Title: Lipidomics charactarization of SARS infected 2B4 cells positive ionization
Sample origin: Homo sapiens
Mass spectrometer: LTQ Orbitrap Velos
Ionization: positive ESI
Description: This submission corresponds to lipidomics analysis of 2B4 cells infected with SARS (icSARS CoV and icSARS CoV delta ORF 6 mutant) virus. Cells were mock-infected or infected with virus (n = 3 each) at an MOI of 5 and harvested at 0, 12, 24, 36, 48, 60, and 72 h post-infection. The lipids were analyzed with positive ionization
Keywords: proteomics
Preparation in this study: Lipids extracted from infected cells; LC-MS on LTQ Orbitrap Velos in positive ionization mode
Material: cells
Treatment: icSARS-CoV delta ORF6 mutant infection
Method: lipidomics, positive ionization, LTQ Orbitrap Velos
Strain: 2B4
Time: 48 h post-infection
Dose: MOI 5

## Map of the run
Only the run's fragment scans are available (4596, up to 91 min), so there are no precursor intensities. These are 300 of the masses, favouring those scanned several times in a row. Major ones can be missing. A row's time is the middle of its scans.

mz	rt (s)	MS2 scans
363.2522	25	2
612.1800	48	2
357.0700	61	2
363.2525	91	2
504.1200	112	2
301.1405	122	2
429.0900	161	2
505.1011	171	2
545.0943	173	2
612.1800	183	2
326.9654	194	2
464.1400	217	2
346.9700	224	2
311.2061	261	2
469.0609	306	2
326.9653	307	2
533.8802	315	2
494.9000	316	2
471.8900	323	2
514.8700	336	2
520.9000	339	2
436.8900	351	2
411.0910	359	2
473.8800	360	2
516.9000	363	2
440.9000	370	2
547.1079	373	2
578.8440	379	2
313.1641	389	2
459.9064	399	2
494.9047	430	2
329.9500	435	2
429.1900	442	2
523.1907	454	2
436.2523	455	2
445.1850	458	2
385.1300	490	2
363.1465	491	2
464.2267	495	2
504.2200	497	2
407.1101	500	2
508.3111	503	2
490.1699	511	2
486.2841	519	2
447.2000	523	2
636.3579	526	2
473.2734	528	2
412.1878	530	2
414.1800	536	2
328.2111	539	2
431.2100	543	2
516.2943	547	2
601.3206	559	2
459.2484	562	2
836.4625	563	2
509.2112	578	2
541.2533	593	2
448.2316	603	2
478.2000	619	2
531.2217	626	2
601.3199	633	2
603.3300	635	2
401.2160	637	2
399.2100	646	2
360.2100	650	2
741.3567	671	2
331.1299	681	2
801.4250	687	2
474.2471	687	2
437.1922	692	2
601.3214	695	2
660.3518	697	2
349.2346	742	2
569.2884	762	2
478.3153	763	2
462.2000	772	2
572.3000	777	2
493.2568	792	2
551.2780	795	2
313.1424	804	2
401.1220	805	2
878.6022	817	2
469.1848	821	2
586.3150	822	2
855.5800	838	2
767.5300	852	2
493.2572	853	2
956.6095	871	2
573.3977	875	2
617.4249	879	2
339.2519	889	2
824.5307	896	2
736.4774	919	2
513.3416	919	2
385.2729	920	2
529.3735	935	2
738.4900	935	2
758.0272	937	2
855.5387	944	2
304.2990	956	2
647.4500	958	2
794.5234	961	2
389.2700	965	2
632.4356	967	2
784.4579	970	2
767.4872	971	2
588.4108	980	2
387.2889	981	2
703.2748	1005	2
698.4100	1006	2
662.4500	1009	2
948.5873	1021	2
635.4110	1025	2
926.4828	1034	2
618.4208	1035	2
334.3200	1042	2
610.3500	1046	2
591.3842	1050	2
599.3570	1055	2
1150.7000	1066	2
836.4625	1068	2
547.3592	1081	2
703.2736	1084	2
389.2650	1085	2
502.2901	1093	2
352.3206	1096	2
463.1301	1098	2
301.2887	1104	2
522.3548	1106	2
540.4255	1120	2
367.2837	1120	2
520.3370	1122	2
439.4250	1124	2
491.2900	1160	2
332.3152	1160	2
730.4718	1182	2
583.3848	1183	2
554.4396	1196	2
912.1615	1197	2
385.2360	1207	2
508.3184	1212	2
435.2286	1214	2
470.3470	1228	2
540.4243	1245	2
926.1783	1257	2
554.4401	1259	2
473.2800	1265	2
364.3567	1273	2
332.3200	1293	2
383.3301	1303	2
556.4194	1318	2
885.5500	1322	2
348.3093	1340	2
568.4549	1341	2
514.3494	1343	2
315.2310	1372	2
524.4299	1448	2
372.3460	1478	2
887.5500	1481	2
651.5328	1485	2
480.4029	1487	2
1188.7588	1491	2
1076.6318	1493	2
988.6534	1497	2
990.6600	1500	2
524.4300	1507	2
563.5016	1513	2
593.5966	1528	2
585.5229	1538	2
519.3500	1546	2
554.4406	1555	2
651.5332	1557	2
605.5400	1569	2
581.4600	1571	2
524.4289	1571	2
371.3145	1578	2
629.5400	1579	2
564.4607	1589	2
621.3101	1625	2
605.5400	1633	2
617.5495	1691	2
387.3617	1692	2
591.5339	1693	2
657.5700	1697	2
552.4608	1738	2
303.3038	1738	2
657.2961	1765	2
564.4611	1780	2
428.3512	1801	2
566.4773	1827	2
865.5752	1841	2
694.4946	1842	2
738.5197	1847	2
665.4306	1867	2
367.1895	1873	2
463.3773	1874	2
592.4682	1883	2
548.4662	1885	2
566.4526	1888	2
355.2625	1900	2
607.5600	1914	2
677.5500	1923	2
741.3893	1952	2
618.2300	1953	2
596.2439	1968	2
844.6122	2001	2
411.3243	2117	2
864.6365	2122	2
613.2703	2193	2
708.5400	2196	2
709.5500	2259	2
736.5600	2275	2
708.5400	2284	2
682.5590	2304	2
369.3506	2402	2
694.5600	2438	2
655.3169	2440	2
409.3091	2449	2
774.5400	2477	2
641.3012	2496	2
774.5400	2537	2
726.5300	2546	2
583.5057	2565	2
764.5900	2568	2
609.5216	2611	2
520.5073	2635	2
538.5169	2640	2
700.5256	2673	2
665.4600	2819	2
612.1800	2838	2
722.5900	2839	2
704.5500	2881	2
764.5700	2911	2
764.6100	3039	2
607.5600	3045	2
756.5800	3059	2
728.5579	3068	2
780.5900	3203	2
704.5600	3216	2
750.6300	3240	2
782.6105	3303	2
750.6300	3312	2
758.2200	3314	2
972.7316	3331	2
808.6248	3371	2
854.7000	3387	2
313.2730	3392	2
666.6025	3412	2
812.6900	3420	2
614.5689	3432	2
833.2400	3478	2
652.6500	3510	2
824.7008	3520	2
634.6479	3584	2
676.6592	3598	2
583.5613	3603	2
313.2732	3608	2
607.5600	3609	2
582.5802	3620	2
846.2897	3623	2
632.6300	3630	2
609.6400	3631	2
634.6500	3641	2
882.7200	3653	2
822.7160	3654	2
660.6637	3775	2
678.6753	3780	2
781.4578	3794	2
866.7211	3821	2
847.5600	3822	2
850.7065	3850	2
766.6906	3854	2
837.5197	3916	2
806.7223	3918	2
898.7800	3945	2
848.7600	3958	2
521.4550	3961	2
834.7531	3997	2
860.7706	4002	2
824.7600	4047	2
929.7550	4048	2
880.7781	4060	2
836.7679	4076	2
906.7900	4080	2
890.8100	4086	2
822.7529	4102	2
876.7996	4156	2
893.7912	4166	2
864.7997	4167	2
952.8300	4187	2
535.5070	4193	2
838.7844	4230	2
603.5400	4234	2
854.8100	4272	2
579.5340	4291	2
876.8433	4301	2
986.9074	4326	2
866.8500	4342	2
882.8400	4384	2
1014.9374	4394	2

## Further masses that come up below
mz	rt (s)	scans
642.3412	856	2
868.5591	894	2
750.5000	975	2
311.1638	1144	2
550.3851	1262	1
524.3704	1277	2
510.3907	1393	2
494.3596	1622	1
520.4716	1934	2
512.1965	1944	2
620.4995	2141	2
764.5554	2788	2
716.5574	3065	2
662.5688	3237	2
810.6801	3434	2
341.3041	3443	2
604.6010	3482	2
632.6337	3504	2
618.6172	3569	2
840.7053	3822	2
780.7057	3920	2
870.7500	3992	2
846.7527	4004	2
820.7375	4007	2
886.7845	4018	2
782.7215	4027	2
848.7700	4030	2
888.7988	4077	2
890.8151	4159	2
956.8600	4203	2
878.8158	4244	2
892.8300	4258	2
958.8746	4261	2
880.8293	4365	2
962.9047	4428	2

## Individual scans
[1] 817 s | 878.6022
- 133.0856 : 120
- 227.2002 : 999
Likely CCCCCCCCCCCC(=O)OCCOCCOCCOCCOCCOCCOCCOCCOCCOCCOCCOCCOCCOCCOCCO or a close isomer (C42H84O17, [M+NH4]+). Estimated probability 0.74. Likely class: Fatty Acyls.
Fragment ions: 133.0856 C6H13O3+ | 227.2002 C14H27O2+

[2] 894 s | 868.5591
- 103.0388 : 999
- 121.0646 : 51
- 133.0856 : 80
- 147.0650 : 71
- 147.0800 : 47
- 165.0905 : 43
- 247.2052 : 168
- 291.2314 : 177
Likely CCCCCCCCCc1ccc(OCCOCCOCCOCCOCCOCCOCCOCCOCCOCCOCCOCCOCCOCC(=O)O)cc1 (C43H78O16, [M+NH4]+). Estimated probability 0.75.
Fragment ions: 103.0388 C4H7O3+ | 121.0646 C8H9O+ | 133.0856 C6H13O3+ | 147.0650 C6H11O4+ | 147.0800 C10H11O+ | 165.0905 C10H13O2+ | 247.2052 C17H27O+ | 291.2314 C19H31O2+
Candidates for C43H78O16 [M+NH4]+, with the chance of each: CCCCCCCCCc1ccc(OCCOCCOCCOCCOCCOCCOCCOCCOCCOCCOCCOCCOCCOCC(=O)O)cc1 75% | CCC(C)CCC(CC)c1ccc(OCCOCCOCCOCCOCCOCCOCCOCCOCCOCCOCCOCCOCCOCC(=O)O)cc1 5% | not listed 20%

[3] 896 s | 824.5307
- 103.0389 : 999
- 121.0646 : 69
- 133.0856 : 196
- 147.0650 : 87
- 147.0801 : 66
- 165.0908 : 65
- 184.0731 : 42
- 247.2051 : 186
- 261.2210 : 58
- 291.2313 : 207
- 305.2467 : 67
Tentatively CCCCCCCCCc1ccc(OCCOCCOCCOCCOCCOCCOCCOCCOCCOCCOCCOCCOCC(=O)O)cc1 (C41H74O15, [M+NH4]+). Estimated probability 0.67.
Fragment ions: 103.0389 C4H7O3+ | 121.0646 C8H9O+ | 133.0856 C6H13O3+ | 147.0650 C6H11O4+ | 147.0801 C10H11O+ | 165.0908 C10H13O2+ | 247.2051 C17H27O+ | 261.2210 C18H29O+ | 291.2313 C19H31O2+ | 305.2467 C20H33O2+
Candidates for C41H74O15 [M+NH4]+, with the chance of each: CCCCCCCCCc1ccc(OCCOCCOCCOCCOCCOCCOCCOCCOCCOCCOCCOCCOCC(=O)O)cc1 67% | CCC(C)CCC(CC)c1ccc(OCCOCCOCCOCCOCCOCCOCCOCCOCCOCCOCCOCCOCC(=O)O)cc1 7% | not listed 26%

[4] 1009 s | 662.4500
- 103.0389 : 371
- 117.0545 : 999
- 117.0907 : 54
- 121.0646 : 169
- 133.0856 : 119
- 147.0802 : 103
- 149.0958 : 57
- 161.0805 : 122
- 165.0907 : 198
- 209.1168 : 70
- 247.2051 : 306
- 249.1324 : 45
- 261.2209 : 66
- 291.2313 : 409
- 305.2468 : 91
[M+NH4]+ of C34H60O11; a weak lead is CCCCCCCCCc1ccc(OCCOCCOCCOCCOCCOCCOCCOCCOCC(=O)OC)cc1 or something close to it. Estimated probability 0.52. Likely class: Phenol ethers.
Fragment ions: 103.0389 C4H7O3+ | 117.0545 C5H9O3+ | 117.0907 C6H13O2+ | 121.0646 C8H9O+ | 133.0856 C6H13O3+ | 147.0802 C10H11O+ | 149.0958 C10H13O+ | 161.0805 C7H13O4+ | 165.0907 C10H13O2+ | 209.1168 C12H17O3+ | 247.2051 C17H27O+ | 249.1324 C11H21O6+ | 261.2209 C18H29O+ | 291.2313 C19H31O2+ | 305.2468 C20H33O2+
Candidates for C34H60O11 [M+NH4]+, with the chance of each: CCCCCCCCCc1ccc(OCCOCCOCCOCCOCCOCCOCCOCCOCC(=O)OC)cc1 41% | CCCCCCCCCc1ccc(OCCOCCOCCOCCOCCOCCOCCOCCOCCC(=O)O)cc1 17% | not listed 42%

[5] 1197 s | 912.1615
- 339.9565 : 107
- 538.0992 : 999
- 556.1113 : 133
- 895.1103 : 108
Tentatively 3-Hydroxy-3-methylglutaryl-CoA, CC(O)(CC(=O)O)CC(=O)SCCNC(=O)CCNC(=O)C(O)C(C)(C)COP(=O)(O)OP(=O)(O)OCC1OC(n2cnc3c(N)ncnc32)C(O)C1OP(=O)(O)O (C27H44N7O20P3S, [M+H]+). Estimated probability 0.56.
Candidates for C27H44N7O20P3S [M+H]+, with the chance of each: 3-Hydroxy-3-methylglutaryl-CoA, CC(O)(CC(=O)O)CC(=O)SCCNC(=O)CCNC(=O)C(O)C(C)(C)COP(=O)(O)OP(=O)(O)OCC1OC(n2cnc3c(N)ncnc32)C(O)C1OP(=O)(O)O 56% | not listed 44%

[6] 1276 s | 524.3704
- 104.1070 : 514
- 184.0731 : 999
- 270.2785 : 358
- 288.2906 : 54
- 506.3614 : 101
Fragments are those of a lysophosphatidylcholine. Mass fits LPC 18:0, C26H54NO7P, as [M+H]+.
Fragment ions: 104.1070 C5H14NO+ | 184.0731 C5H15NO4P+ | 270.2785 C17H36NO+ | 288.2906 C17H38NO2+ | 506.3614 C26H53NO6P+

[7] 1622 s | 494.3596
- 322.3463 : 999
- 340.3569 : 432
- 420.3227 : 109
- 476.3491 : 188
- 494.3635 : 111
Lipid LPE O-20:1 (C25H52NO6P, [M+H]+); chains and positions are not fixed. Estimated probability 0.91.
Fragment ions: 322.3463 C22H44N+ | 340.3569 C22H46NO+ | 420.3227 C22H47NO4P+ | 476.3491 C25H51NO5P+ | 494.3635 C25H53NO6P+ precursor

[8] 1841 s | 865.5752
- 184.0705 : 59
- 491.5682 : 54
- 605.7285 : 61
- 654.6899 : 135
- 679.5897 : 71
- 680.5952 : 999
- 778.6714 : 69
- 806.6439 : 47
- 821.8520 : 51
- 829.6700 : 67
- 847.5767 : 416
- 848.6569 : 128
Likely the lipid PI 36:1 (C45H85O13P, [M+H]+). Another ion of the same compound would help confirm this. Estimated probability 0.81.
Fragment ions: 679.5897 C42H79O6+

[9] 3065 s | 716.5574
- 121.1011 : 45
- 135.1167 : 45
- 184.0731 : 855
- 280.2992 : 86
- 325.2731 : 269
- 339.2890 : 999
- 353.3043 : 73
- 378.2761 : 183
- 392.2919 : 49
Lipid: PC O-32:2 (C40H78NO7P, [M+H]+). Only the total of carbons and double bonds is known.
Fragment ions: 121.1011 C9H13+ | 135.1167 C10H15+ | 184.0731 C5H15NO4P+ | 280.2992 C19H38N+ | 325.2731 C20H37O3+ | 339.2890 C21H39O3+ | 353.3043 C22H41O3+ | 378.2761 C19H41NO4P+ | 392.2919 C20H43NO4P+

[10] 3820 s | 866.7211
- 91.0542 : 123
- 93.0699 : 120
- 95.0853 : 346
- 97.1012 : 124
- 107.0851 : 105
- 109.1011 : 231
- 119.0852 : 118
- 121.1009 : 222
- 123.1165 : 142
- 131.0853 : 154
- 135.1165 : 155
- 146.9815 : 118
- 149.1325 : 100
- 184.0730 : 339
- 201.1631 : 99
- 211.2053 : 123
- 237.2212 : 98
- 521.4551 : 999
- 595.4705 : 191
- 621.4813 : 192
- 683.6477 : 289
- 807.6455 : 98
Lipid TG 52:7 (C55H92O6, [M+NH4]+), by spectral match. Sum composition; the individual chains are not resolved. (triacylglycerol).
Fragment ions: 91.0542 C7H7+ | 93.0699 C7H9+ | 95.0853 C7H11+ | 97.1012 C7H13+ | 107.0851 C8H11+ | 109.1011 C8H13+ | 119.0852 C9H11+ | 121.1009 C9H13+ | 123.1165 C9H15+ | 131.0853 C10H11+ | 135.1165 C10H15+ | 149.1325 C11H17+ | 201.1631 C15H21+ | 211.2053 C14H27O+ | 237.2212 C16H29O+ | 521.4551 C33H61O4+ | 595.4705 C39H63O4+

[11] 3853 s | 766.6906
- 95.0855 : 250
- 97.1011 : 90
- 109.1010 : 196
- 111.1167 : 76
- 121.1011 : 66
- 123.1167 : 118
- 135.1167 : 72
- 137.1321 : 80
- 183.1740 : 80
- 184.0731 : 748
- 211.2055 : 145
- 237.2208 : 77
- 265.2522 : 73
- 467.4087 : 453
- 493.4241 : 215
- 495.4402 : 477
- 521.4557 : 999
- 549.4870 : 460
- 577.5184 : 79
triacylglycerol; TG 44:1; C47H88O6; [M+NH4]+.
Fragment ions: 95.0855 C7H11+ | 97.1011 C7H13+ | 109.1010 C8H13+ | 111.1167 C8H15+ | 121.1011 C9H13+ | 123.1167 C9H15+ | 135.1167 C10H15+ | 137.1321 C10H17+ | 183.1740 C12H23O+ | 211.2055 C14H27O+ | 237.2208 C16H29O+ | 265.2522 C18H33O+ | 467.4087 C29H55O4+ | 493.4241 C31H57O4+ | 495.4402 C31H59O4+ | 521.4557 C33H61O4+ | 549.4870 C35H65O4+ | 577.5184 C37H69O4+

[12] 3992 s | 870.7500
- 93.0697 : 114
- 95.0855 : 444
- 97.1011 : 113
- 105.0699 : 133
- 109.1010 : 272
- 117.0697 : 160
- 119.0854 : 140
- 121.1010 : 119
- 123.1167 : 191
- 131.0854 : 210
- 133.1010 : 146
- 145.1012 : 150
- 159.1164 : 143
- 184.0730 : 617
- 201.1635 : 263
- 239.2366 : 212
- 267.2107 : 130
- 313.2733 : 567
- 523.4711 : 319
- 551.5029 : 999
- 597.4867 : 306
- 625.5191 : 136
Level 3: TG 52:5 | C55H96O6 | [M+NH4]+.
Fragment ions: 93.0697 C7H9+ | 95.0855 C7H11+ | 97.1011 C7H13+ | 105.0699 C8H9+ | 109.1010 C8H13+ | 117.0697 C9H9+ | 119.0854 C9H11+ | 121.1010 C9H13+ | 123.1167 C9H15+ | 131.0854 C10H11+ | 133.1010 C10H13+ | 145.1012 C11H13+ | 159.1164 C12H15+ | 201.1635 C15H21+ | 239.2366 C16H31O+ | 267.2107 C20H27+ | 313.2733 C19H37O3+ | 523.4711 C33H63O4+ | 551.5029 C35H67O4+ | 597.4867 C39H65O4+ | 625.5191 C41H69O4+

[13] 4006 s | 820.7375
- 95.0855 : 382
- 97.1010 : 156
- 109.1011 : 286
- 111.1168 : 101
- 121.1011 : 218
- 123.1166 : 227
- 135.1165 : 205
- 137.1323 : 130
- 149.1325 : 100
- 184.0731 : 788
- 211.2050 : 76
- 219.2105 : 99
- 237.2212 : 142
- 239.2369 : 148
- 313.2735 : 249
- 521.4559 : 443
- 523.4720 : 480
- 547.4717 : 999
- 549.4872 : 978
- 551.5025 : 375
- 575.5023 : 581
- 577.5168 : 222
triacylglycerol; TG 48:2; C51H94O6; [M+NH4]+.
Fragment ions: 95.0855 C7H11+ | 97.1010 C7H13+ | 109.1011 C8H13+ | 111.1168 C8H15+ | 121.1011 C9H13+ | 123.1166 C9H15+ | 135.1165 C10H15+ | 137.1323 C10H17+ | 149.1325 C11H17+ | 211.2050 C14H27O+ | 219.2105 C16H27+ | 237.2212 C16H29O+ | 239.2369 C16H31O+ | 313.2735 C19H37O3+ | 521.4559 C33H61O4+ | 523.4720 C33H63O4+ | 547.4717 C35H63O4+ | 549.4872 C35H65O4+ | 551.5025 C35H67O4+ | 575.5023 C37H67O4+ | 577.5168 C37H69O4+

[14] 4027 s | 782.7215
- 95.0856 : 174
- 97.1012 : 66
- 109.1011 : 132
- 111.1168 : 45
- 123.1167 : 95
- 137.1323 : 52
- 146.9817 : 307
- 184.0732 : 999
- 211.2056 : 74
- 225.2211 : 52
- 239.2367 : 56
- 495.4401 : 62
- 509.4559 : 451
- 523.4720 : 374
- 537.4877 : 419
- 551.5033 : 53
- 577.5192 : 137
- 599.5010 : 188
Level 3: TG 45:0 | C48H92O6 | [M+NH4]+.
Fragment ions: 95.0856 C7H11+ | 97.1012 C7H13+ | 109.1011 C8H13+ | 111.1168 C8H15+ | 123.1167 C9H15+ | 137.1323 C10H17+ | 211.2056 C14H27O+ | 225.2211 C15H29O+ | 239.2367 C16H31O+ | 495.4401 C31H59O4+ | 509.4559 C32H61O4+ | 523.4720 C33H63O4+ | 537.4877 C34H65O4+ | 551.5033 C35H67O4+

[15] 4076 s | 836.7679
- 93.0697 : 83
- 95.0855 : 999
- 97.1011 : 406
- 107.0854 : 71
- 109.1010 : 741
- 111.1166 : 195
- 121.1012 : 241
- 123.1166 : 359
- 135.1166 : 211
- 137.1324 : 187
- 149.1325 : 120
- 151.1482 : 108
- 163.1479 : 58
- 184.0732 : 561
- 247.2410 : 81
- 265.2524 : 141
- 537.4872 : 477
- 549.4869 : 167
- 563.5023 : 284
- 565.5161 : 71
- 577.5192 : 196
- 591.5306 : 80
Level 3: TG 49:1 | C52H98O6 | [M+NH4]+. Sum composition; the individual chains are not resolved.
Fragment ions: 93.0697 C7H9+ | 95.0855 C7H11+ | 97.1011 C7H13+ | 107.0854 C8H11+ | 109.1010 C8H13+ | 111.1166 C8H15+ | 121.1012 C9H13+ | 123.1166 C9H15+ | 135.1166 C10H15+ | 137.1324 C10H17+ | 149.1325 C11H17+ | 151.1482 C11H19+ | 163.1479 C12H19+ | 247.2410 C18H31+ | 265.2524 C18H33O+ | 537.4872 C34H65O4+ | 549.4869 C35H65O4+ | 563.5023 C36H67O4+ | 565.5161 C36H69O4+ | 577.5192 C37H69O4+

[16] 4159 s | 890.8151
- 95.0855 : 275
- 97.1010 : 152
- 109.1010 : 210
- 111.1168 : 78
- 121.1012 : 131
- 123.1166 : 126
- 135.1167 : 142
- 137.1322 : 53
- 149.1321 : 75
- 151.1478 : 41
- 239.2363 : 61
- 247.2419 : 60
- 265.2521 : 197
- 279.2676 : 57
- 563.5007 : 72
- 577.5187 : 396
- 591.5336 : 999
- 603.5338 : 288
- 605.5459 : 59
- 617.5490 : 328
[M+NH4]+ of TG 53:2, C56H104O6 (rule-based lipid annotation).
Fragment ions: 95.0855 C7H11+ | 97.1010 C7H13+ | 109.1010 C8H13+ | 111.1168 C8H15+ | 121.1012 C9H13+ | 123.1166 C9H15+ | 135.1167 C10H15+ | 137.1322 C10H17+ | 149.1321 C11H17+ | 151.1478 C11H19+ | 239.2363 C16H31O+ | 247.2419 C18H31+ | 265.2521 C18H33O+ | 279.2676 C19H35O+ | 563.5007 C36H67O4+ | 577.5187 C37H69O4+ | 591.5336 C38H71O4+ | 603.5338 C39H71O4+ | 617.5490 C40H73O4+

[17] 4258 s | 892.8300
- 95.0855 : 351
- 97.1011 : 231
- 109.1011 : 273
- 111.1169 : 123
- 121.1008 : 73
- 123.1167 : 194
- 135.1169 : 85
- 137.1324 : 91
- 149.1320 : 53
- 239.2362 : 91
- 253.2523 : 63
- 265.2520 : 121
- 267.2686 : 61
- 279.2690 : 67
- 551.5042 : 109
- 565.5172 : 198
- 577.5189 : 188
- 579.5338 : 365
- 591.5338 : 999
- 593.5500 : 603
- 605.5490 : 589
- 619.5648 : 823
Level 3: TG 53:1 | C56H106O6 | [M+NH4]+.
Fragment ions: 95.0855 C7H11+ | 97.1011 C7H13+ | 109.1011 C8H13+ | 111.1169 C8H15+ | 121.1008 C9H13+ | 123.1167 C9H15+ | 135.1169 C10H15+ | 137.1324 C10H17+ | 149.1320 C11H17+ | 239.2362 C16H31O+ | 253.2523 C17H33O+ | 265.2520 C18H33O+ | 267.2686 C18H35O+ | 279.2690 C19H35O+ | 551.5042 C35H67O4+ | 565.5172 C36H69O4+ | 577.5189 C37H69O4+ | 579.5338 C37H71O4+ | 591.5338 C38H71O4+ | 593.5500 C38H73O4+ | 605.5490 C39H73O4+ | 619.5648 C40H75O4+

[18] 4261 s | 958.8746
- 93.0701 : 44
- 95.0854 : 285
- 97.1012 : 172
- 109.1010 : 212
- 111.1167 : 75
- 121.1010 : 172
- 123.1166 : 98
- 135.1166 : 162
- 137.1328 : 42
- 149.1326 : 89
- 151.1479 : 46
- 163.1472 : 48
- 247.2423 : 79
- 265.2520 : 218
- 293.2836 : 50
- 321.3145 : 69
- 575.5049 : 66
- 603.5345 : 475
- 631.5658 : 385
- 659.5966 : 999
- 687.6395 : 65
[M+NH4]+ of TG 58:3, C61H112O6 (rule-based lipid annotation). Sum composition; the individual chains are not resolved.
Fragment ions: 93.0701 C7H9+ | 95.0854 C7H11+ | 97.1012 C7H13+ | 109.1010 C8H13+ | 111.1167 C8H15+ | 121.1010 C9H13+ | 123.1166 C9H15+ | 135.1166 C10H15+ | 137.1328 C10H17+ | 149.1326 C11H17+ | 151.1479 C11H19+ | 163.1472 C12H19+ | 247.2423 C18H31+ | 265.2520 C18H33O+ | 293.2836 C20H37O+ | 321.3145 C22H41O+ | 575.5049 C37H67O4+ | 603.5345 C39H71O4+ | 631.5658 C41H75O4+ | 659.5966 C43H79O4+

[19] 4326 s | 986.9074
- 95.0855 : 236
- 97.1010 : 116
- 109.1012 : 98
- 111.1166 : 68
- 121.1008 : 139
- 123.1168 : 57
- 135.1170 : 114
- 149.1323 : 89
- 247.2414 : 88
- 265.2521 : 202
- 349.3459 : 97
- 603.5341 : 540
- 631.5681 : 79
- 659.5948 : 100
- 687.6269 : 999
[M+NH4]+ of TG 60:3, C63H116O6 (rule-based lipid annotation).
Fragment ions: 95.0855 C7H11+ | 97.1010 C7H13+ | 109.1012 C8H13+ | 111.1166 C8H15+ | 121.1008 C9H13+ | 123.1168 C9H15+ | 135.1170 C10H15+ | 149.1323 C11H17+ | 247.2414 C18H31+ | 265.2521 C18H33O+ | 349.3459 C24H45O+ | 603.5341 C39H71O4+ | 631.5681 C41H75O4+ | 659.5948 C43H79O4+ | 687.6269 C45H83O4+

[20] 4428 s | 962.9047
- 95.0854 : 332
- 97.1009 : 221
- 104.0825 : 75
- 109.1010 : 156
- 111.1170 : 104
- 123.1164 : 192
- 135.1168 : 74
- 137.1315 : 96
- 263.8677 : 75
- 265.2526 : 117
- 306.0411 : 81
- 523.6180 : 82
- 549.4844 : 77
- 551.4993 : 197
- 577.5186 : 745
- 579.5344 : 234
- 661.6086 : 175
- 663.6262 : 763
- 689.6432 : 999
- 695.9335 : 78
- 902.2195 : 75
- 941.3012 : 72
Lipid: TG 58:1 (C61H116O6, [M+NH4]+).
Fragment ions: 95.0854 C7H11+ | 97.1009 C7H13+ | 109.1010 C8H13+ | 111.1170 C8H15+ | 123.1164 C9H15+ | 135.1168 C10H15+ | 137.1315 C10H17+ | 265.2526 C18H33O+ | 549.4844 C35H65O4+ | 577.5186 C37H69O4+ | 579.5344 C37H71O4+ | 663.6262 C43H83O4+ | 689.6432 C45H85O4+

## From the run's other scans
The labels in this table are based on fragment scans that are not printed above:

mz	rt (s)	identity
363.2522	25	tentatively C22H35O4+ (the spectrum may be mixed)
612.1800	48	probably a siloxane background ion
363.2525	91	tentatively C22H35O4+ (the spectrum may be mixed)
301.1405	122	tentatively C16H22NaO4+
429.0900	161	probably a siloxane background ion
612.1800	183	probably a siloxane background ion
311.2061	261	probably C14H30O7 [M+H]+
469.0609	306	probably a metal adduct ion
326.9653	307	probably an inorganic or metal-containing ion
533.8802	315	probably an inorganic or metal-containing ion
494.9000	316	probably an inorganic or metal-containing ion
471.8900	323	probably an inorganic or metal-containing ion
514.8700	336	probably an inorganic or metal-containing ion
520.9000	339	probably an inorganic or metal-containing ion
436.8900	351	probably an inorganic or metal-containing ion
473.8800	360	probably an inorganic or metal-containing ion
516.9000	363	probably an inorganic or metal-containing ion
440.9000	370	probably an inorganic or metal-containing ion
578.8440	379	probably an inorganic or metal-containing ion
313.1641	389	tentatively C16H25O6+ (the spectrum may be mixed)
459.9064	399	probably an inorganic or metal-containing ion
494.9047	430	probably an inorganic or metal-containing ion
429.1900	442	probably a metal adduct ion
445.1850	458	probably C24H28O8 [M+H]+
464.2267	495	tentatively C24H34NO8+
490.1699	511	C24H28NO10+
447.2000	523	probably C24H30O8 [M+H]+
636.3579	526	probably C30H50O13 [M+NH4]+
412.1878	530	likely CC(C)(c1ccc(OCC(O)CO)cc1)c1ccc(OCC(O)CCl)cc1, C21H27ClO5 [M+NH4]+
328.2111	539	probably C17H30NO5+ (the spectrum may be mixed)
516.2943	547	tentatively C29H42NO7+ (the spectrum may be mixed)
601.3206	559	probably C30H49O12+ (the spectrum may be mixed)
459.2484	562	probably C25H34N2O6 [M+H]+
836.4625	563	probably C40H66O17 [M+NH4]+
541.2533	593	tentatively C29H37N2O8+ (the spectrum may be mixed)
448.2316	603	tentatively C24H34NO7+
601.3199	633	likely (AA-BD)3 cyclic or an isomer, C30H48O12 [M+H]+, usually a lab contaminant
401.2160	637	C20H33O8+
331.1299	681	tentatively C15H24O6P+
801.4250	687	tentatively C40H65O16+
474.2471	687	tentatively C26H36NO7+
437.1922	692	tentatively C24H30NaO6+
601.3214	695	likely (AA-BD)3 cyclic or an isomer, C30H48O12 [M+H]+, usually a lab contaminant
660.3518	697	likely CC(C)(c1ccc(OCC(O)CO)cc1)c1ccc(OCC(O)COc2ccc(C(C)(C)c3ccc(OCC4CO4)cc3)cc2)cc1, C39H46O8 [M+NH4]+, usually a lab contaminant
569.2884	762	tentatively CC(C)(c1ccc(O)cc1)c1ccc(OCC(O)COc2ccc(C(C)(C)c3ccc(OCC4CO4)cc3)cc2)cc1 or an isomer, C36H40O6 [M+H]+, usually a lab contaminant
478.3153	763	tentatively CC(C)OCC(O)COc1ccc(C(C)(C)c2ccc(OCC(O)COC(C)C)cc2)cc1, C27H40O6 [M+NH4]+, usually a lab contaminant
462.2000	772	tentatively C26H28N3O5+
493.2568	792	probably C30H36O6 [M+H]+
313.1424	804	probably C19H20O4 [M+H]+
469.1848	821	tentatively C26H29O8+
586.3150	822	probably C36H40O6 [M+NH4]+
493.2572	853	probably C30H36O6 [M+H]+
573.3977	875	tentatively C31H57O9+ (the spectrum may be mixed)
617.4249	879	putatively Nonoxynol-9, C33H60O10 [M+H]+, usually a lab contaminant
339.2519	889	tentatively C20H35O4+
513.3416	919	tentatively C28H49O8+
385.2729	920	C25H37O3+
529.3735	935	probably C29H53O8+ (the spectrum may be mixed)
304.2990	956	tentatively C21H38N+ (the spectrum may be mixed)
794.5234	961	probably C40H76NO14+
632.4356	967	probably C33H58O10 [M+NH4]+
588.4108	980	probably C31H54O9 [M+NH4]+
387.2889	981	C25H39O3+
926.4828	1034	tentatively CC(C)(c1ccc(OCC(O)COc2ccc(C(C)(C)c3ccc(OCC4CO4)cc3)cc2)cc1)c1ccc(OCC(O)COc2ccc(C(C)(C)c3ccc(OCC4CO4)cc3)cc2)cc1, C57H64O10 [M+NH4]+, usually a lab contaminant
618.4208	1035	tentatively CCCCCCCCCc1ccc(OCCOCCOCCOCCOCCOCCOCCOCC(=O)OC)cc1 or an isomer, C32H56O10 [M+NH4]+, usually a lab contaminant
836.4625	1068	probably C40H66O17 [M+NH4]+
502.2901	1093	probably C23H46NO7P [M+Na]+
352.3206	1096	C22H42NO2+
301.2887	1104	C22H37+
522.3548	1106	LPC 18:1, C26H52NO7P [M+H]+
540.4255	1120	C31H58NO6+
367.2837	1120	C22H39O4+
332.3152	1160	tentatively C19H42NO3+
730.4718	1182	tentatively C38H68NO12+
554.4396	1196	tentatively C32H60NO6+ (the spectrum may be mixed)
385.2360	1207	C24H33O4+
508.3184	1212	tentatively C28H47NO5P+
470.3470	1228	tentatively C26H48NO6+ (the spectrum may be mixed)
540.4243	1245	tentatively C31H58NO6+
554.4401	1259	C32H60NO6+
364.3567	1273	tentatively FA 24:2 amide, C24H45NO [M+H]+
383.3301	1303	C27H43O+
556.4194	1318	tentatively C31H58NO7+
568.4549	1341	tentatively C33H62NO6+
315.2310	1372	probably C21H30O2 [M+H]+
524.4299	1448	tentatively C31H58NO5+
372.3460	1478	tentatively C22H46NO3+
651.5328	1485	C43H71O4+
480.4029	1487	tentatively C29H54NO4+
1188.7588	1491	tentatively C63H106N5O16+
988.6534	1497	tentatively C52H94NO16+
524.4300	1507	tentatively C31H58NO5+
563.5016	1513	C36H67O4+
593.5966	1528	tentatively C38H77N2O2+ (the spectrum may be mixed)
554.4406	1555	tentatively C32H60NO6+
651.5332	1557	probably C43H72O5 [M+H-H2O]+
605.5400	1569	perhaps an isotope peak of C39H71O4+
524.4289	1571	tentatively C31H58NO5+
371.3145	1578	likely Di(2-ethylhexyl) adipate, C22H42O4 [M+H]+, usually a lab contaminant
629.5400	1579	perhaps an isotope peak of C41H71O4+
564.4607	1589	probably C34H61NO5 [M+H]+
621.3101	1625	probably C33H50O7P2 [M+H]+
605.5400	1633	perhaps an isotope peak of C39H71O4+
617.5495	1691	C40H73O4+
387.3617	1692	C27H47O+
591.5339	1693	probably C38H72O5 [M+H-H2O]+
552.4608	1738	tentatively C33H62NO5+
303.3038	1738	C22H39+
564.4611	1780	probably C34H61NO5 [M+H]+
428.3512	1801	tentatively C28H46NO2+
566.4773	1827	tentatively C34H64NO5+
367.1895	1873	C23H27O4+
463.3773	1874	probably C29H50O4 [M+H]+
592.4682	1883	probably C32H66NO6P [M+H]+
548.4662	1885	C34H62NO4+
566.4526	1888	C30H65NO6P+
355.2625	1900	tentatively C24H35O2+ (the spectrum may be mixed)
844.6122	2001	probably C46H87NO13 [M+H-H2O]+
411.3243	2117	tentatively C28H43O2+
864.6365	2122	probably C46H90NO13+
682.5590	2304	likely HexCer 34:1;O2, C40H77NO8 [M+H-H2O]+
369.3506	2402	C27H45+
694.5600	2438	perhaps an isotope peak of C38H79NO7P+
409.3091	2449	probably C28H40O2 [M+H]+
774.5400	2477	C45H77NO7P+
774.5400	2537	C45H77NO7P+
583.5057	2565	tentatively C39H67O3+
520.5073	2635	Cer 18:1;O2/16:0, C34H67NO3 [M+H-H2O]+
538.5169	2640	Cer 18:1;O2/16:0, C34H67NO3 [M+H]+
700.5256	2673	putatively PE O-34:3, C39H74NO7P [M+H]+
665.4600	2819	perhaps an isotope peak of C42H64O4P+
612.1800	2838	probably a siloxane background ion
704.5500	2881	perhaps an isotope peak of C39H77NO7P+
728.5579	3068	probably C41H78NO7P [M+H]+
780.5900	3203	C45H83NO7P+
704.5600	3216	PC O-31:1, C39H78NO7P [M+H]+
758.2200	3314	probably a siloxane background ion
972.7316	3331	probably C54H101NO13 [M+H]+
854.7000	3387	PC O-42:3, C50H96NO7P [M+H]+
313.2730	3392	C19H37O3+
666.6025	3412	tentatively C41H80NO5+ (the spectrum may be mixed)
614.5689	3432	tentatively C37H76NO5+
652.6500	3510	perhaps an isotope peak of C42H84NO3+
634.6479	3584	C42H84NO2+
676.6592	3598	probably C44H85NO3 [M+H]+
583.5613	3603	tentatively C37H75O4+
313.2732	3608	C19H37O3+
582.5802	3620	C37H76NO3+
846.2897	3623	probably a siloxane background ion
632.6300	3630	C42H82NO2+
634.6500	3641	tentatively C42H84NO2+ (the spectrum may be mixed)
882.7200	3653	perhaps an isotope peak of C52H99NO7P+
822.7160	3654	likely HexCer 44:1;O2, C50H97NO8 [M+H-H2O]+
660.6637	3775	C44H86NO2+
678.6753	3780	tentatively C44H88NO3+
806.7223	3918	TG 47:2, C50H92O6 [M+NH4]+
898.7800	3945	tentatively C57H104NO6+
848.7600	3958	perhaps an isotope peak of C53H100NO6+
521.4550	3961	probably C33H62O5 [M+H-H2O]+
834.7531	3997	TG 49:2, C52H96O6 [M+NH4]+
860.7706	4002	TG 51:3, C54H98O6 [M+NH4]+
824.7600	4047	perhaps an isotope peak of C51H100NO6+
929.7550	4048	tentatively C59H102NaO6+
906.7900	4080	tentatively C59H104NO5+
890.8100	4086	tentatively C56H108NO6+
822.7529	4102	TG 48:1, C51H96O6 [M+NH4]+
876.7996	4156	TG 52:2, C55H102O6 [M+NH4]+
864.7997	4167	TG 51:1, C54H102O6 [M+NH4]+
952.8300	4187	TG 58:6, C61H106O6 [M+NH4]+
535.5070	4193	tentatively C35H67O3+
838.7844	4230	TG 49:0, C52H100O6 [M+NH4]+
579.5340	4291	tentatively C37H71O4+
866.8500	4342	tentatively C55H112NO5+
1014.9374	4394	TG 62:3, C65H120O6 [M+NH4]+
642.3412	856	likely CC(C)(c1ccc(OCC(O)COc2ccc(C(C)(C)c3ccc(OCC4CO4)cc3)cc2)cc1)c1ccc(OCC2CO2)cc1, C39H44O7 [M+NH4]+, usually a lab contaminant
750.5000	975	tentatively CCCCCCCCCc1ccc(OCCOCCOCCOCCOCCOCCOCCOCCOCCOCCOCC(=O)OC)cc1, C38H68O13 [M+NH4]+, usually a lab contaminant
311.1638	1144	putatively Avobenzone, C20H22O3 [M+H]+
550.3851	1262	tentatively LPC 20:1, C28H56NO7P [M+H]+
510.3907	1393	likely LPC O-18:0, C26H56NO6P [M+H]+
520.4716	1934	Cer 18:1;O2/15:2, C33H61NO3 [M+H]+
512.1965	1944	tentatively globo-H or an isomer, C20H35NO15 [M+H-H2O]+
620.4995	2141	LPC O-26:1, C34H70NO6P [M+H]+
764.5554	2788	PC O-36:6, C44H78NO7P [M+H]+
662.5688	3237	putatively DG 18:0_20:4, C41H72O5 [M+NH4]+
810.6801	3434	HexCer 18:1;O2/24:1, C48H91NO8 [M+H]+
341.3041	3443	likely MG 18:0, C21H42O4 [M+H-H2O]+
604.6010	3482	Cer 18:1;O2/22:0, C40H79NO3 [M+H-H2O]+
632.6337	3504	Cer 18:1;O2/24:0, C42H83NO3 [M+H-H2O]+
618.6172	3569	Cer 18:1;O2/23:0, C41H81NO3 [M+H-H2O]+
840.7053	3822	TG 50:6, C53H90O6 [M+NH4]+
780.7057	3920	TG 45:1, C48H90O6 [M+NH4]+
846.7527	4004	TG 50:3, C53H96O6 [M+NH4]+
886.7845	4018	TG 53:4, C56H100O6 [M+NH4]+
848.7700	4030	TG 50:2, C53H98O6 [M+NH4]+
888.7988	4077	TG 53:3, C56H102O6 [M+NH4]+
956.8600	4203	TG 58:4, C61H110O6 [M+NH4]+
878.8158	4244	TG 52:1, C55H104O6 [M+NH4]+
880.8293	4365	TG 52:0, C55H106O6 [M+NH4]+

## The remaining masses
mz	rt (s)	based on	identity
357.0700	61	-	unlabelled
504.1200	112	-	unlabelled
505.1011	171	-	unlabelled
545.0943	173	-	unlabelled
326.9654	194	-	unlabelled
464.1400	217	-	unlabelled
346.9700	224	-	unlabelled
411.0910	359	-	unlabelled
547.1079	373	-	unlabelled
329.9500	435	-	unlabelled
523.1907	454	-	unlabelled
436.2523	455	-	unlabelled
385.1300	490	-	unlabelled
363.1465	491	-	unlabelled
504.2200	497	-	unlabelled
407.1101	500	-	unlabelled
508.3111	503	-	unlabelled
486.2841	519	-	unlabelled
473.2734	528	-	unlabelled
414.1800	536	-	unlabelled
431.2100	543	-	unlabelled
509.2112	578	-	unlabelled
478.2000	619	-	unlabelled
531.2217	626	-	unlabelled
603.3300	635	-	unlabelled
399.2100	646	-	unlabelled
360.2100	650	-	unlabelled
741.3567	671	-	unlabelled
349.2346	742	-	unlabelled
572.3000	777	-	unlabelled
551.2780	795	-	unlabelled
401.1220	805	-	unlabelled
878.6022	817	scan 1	likely CCCCCCCCCCCC(=O)OCCOCCOCCOCCOCCOCCOCCOCCOCCOCCOCCOCCOCCOCCOCCO or an isomer, C42H84O17 [M+NH4]+, usually a lab contaminant
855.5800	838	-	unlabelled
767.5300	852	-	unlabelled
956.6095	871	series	probably a PEG-type polymer or detergent, one of a series with steps of C2H4O
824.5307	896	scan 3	tentatively CCCCCCCCCc1ccc(OCCOCCOCCOCCOCCOCCOCCOCCOCCOCCOCCOCCOCC(=O)O)cc1, C41H74O15 [M+NH4]+, usually a lab contaminant
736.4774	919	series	probably a PEG-type polymer or detergent, one of a series with steps of C2H4O
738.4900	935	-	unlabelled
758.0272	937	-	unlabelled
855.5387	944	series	probably a PEG-type polymer or detergent, one of a series with steps of C2H4O
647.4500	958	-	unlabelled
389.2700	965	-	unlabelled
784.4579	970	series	probably a PEG-type polymer or detergent, one of a series with steps of C2H4O
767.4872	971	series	probably a PEG-type polymer or detergent, one of a series with steps of C2H4O
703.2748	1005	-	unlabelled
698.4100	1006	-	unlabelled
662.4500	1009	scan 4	tentatively CCCCCCCCCc1ccc(OCCOCCOCCOCCOCCOCCOCCOCCOCC(=O)OC)cc1 or an isomer, C34H60O11 [M+NH4]+, usually a lab contaminant
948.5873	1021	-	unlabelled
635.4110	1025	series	probably a PEG-type polymer or detergent, one of a series with steps of C2H4O
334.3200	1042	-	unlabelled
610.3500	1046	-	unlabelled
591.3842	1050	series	probably a PEG-type polymer or detergent, one of a series with steps of C2H4O
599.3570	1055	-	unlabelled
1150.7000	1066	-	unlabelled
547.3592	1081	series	probably a PEG-type polymer or detergent, one of a series with steps of C2H4O
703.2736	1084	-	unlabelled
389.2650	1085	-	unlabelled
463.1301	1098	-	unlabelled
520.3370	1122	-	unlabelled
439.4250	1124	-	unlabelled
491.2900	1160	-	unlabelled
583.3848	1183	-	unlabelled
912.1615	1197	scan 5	tentatively 3-Hydroxy-3-methylglutaryl-CoA, C27H44N7O20P3S [M+H]+
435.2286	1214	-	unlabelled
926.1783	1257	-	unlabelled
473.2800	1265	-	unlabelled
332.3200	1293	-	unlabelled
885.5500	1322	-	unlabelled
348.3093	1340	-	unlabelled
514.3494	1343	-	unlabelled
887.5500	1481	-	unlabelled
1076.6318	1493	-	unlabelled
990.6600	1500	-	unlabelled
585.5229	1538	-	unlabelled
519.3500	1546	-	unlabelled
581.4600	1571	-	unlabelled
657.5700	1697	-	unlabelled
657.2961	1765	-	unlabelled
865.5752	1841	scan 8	likely PI 36:1, C45H85O13P [M+H]+
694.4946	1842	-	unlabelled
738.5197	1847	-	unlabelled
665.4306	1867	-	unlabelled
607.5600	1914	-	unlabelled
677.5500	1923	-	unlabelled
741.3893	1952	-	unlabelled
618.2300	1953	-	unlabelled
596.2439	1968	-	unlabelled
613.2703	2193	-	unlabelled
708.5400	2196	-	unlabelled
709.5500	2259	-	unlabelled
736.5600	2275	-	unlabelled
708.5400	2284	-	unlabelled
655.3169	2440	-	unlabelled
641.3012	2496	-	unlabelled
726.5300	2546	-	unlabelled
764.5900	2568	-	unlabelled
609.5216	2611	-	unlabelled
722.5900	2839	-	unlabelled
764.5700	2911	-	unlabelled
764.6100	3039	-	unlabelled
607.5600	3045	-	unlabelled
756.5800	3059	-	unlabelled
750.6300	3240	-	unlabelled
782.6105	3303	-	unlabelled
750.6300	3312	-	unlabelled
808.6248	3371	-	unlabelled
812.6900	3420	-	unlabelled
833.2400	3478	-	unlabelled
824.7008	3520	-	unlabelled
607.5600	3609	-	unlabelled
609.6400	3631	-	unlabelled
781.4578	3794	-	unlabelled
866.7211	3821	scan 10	putatively TG 52:7, C55H92O6 [M+NH4]+
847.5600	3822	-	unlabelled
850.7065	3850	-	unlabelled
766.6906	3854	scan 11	TG 44:1, C47H88O6 [M+NH4]+
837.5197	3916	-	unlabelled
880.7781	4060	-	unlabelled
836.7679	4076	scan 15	TG 49:1, C52H98O6 [M+NH4]+
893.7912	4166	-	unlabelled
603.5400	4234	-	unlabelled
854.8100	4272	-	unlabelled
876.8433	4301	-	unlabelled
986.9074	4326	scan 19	TG 60:3, C63H116O6 [M+NH4]+
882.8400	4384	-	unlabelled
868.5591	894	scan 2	likely CCCCCCCCCc1ccc(OCCOCCOCCOCCOCCOCCOCCOCCOCCOCCOCCOCCOCCOCC(=O)O)cc1, C43H78O16 [M+NH4]+, usually a lab contaminant
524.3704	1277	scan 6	LPC 18:0, C26H54NO7P [M+H]+
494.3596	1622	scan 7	LPE O-20:1, C25H52NO6P [M+H]+
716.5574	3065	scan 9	PC O-32:2, C40H78NO7P [M+H]+
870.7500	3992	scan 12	TG 52:5, C55H96O6 [M+NH4]+
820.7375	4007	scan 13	TG 48:2, C51H94O6 [M+NH4]+
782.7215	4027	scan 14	TG 45:0, C48H92O6 [M+NH4]+
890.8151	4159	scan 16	TG 53:2, C56H104O6 [M+NH4]+
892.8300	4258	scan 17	TG 53:1, C56H106O6 [M+NH4]+
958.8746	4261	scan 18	TG 58:3, C61H112O6 [M+NH4]+
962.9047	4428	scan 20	TG 58:1, C61H116O6 [M+NH4]+

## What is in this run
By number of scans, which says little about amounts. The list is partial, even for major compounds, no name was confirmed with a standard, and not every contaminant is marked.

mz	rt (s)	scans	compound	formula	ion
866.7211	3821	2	putatively TG 52:7	C55H92O6	[M+NH4]+
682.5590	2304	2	likely HexCer 34:1;O2	C40H77NO8	[M+H-H2O]+
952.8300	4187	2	TG 58:6	C61H106O6	[M+NH4]+
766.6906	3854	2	TG 44:1	C47H88O6	[M+NH4]+
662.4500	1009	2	tentatively CCCCCCCCCc1ccc(OCCOCCOCCOCCOCCOCCOCCOCCOCC(=O)OC)cc1 or an isomer, usually a lab contaminant	C34H60O11	[M+NH4]+
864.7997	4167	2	TG 51:1	C54H102O6	[M+NH4]+
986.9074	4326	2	TG 60:3	C63H116O6	[M+NH4]+
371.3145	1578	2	likely Di(2-ethylhexyl) adipate, usually a lab contaminant	C22H42O4	[M+H]+
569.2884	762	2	tentatively CC(C)(c1ccc(O)cc1)c1ccc(OCC(O)COc2ccc(C(C)(C)c3ccc(OCC4CO4)cc3)cc2)cc1 or an isomer, usually a lab contaminant	C36H40O6	[M+H]+
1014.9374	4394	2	TG 62:3	C65H120O6	[M+NH4]+
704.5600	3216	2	PC O-31:1	C39H78NO7P	[M+H]+
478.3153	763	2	tentatively CC(C)OCC(O)COc1ccc(C(C)(C)c2ccc(OCC(O)COC(C)C)cc2)cc1, usually a lab contaminant	C27H40O6	[M+NH4]+
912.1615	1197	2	tentatively 3-Hydroxy-3-methylglutaryl-CoA	C27H44N7O20P3S	[M+H]+
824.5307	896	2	tentatively CCCCCCCCCc1ccc(OCCOCCOCCOCCOCCOCCOCCOCCOCCOCCOCCOCCOCC(=O)O)cc1, usually a lab contaminant	C41H74O15	[M+NH4]+
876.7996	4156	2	TG 52:2	C55H102O6	[M+NH4]+
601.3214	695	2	likely (AA-BD)3 cyclic or an isomer, usually a lab contaminant	C30H48O12	[M+H]+
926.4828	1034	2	tentatively CC(C)(c1ccc(OCC(O)COc2ccc(C(C)(C)c3ccc(OCC4CO4)cc3)cc2)cc1)c1ccc(OCC(O)COc2ccc(C(C)(C)c3ccc(OCC4CO4)cc3)cc2)cc1, usually a lab contaminant	C57H64O10	[M+NH4]+
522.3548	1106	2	LPC 18:1	C26H52NO7P	[M+H]+
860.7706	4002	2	TG 51:3	C54H98O6	[M+NH4]+
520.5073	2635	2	Cer 18:1;O2/16:0	C34H67NO3	[M+H-H2O]+
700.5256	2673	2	putatively PE O-34:3	C39H74NO7P	[M+H]+
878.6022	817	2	likely CCCCCCCCCCCC(=O)OCCOCCOCCOCCOCCOCCOCCOCCOCCOCCOCCOCCOCCOCCOCCO or an isomer, usually a lab contaminant	C42H84O17	[M+NH4]+
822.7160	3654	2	likely HexCer 44:1;O2	C50H97NO8	[M+H-H2O]+
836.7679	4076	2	TG 49:1	C52H98O6	[M+NH4]+
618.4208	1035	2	tentatively CCCCCCCCCc1ccc(OCCOCCOCCOCCOCCOCCOCCOCC(=O)OC)cc1 or an isomer, usually a lab contaminant	C32H56O10	[M+NH4]+
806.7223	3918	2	TG 47:2	C50H92O6	[M+NH4]+
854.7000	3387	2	PC O-42:3	C50H96NO7P	[M+H]+
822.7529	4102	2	TG 48:1	C51H96O6	[M+NH4]+
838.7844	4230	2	TG 49:0	C52H100O6	[M+NH4]+
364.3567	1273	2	tentatively FA 24:2 amide	C24H45NO	[M+H]+
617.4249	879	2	putatively Nonoxynol-9, usually a lab contaminant	C33H60O10	[M+H]+
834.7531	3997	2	TG 49:2	C52H96O6	[M+NH4]+
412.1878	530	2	likely CC(C)(c1ccc(OCC(O)CO)cc1)c1ccc(OCC(O)CCl)cc1	C21H27ClO5	[M+NH4]+
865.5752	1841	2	likely PI 36:1	C45H85O13P	[M+H]+
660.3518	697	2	likely CC(C)(c1ccc(OCC(O)CO)cc1)c1ccc(OCC(O)COc2ccc(C(C)(C)c3ccc(OCC4CO4)cc3)cc2)cc1, usually a lab contaminant	C39H46O8	[M+NH4]+
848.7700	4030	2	TG 50:2	C53H98O6	[M+NH4]+
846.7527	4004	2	TG 50:3	C53H96O6	[M+NH4]+
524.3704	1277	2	LPC 18:0	C26H54NO7P	[M+H]+
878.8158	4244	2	TG 52:1	C55H104O6	[M+NH4]+
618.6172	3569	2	Cer 18:1;O2/23:0	C41H81NO3	[M+H-H2O]+
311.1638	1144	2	putatively Avobenzone	C20H22O3	[M+H]+
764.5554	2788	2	PC O-36:6	C44H78NO7P	[M+H]+
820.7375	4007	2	TG 48:2	C51H94O6	[M+NH4]+
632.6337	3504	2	Cer 18:1;O2/24:0	C42H83NO3	[M+H-H2O]+
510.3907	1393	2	likely LPC O-18:0	C26H56NO6P	[M+H]+
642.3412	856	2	likely CC(C)(c1ccc(OCC(O)COc2ccc(C(C)(C)c3ccc(OCC4CO4)cc3)cc2)cc1)c1ccc(OCC2CO2)cc1, usually a lab contaminant	C39H44O7	[M+NH4]+
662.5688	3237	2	putatively DG 18:0_20:4	C41H72O5	[M+NH4]+
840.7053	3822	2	TG 50:6	C53H90O6	[M+NH4]+
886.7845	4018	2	TG 53:4	C56H100O6	[M+NH4]+
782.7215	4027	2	TG 45:0	C48H92O6	[M+NH4]+
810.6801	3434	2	HexCer 18:1;O2/24:1	C48H91NO8	[M+H]+
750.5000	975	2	tentatively CCCCCCCCCc1ccc(OCCOCCOCCOCCOCCOCCOCCOCCOCCOCCOCC(=O)OC)cc1, usually a lab contaminant	C38H68O13	[M+NH4]+
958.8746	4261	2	TG 58:3	C61H112O6	[M+NH4]+
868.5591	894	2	likely CCCCCCCCCc1ccc(OCCOCCOCCOCCOCCOCCOCCOCCOCCOCCOCCOCCOCCOCC(=O)O)cc1, usually a lab contaminant	C43H78O16	[M+NH4]+
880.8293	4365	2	TG 52:0	C55H106O6	[M+NH4]+
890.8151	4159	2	TG 53:2	C56H104O6	[M+NH4]+
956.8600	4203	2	TG 58:4	C61H110O6	[M+NH4]+
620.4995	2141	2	LPC O-26:1	C34H70NO6P	[M+H]+
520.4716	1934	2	Cer 18:1;O2/15:2	C33H61NO3	[M+H]+
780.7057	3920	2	TG 45:1	C48H90O6	[M+NH4]+
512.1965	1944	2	tentatively globo-H or an isomer	C20H35NO15	[M+H-H2O]+
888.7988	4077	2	TG 53:3	C56H102O6	[M+NH4]+
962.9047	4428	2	TG 58:1	C61H116O6	[M+NH4]+
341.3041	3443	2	likely MG 18:0	C21H42O4	[M+H-H2O]+
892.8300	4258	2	TG 53:1	C56H106O6	[M+NH4]+
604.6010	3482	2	Cer 18:1;O2/22:0	C40H79NO3	[M+H-H2O]+
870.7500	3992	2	TG 52:5	C55H96O6	[M+NH4]+
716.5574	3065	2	PC O-32:2	C40H78NO7P	[M+H]+
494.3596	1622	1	LPE O-20:1	C25H52NO6P	[M+H]+
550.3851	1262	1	tentatively LPC 20:1	C28H56NO7P	[M+H]+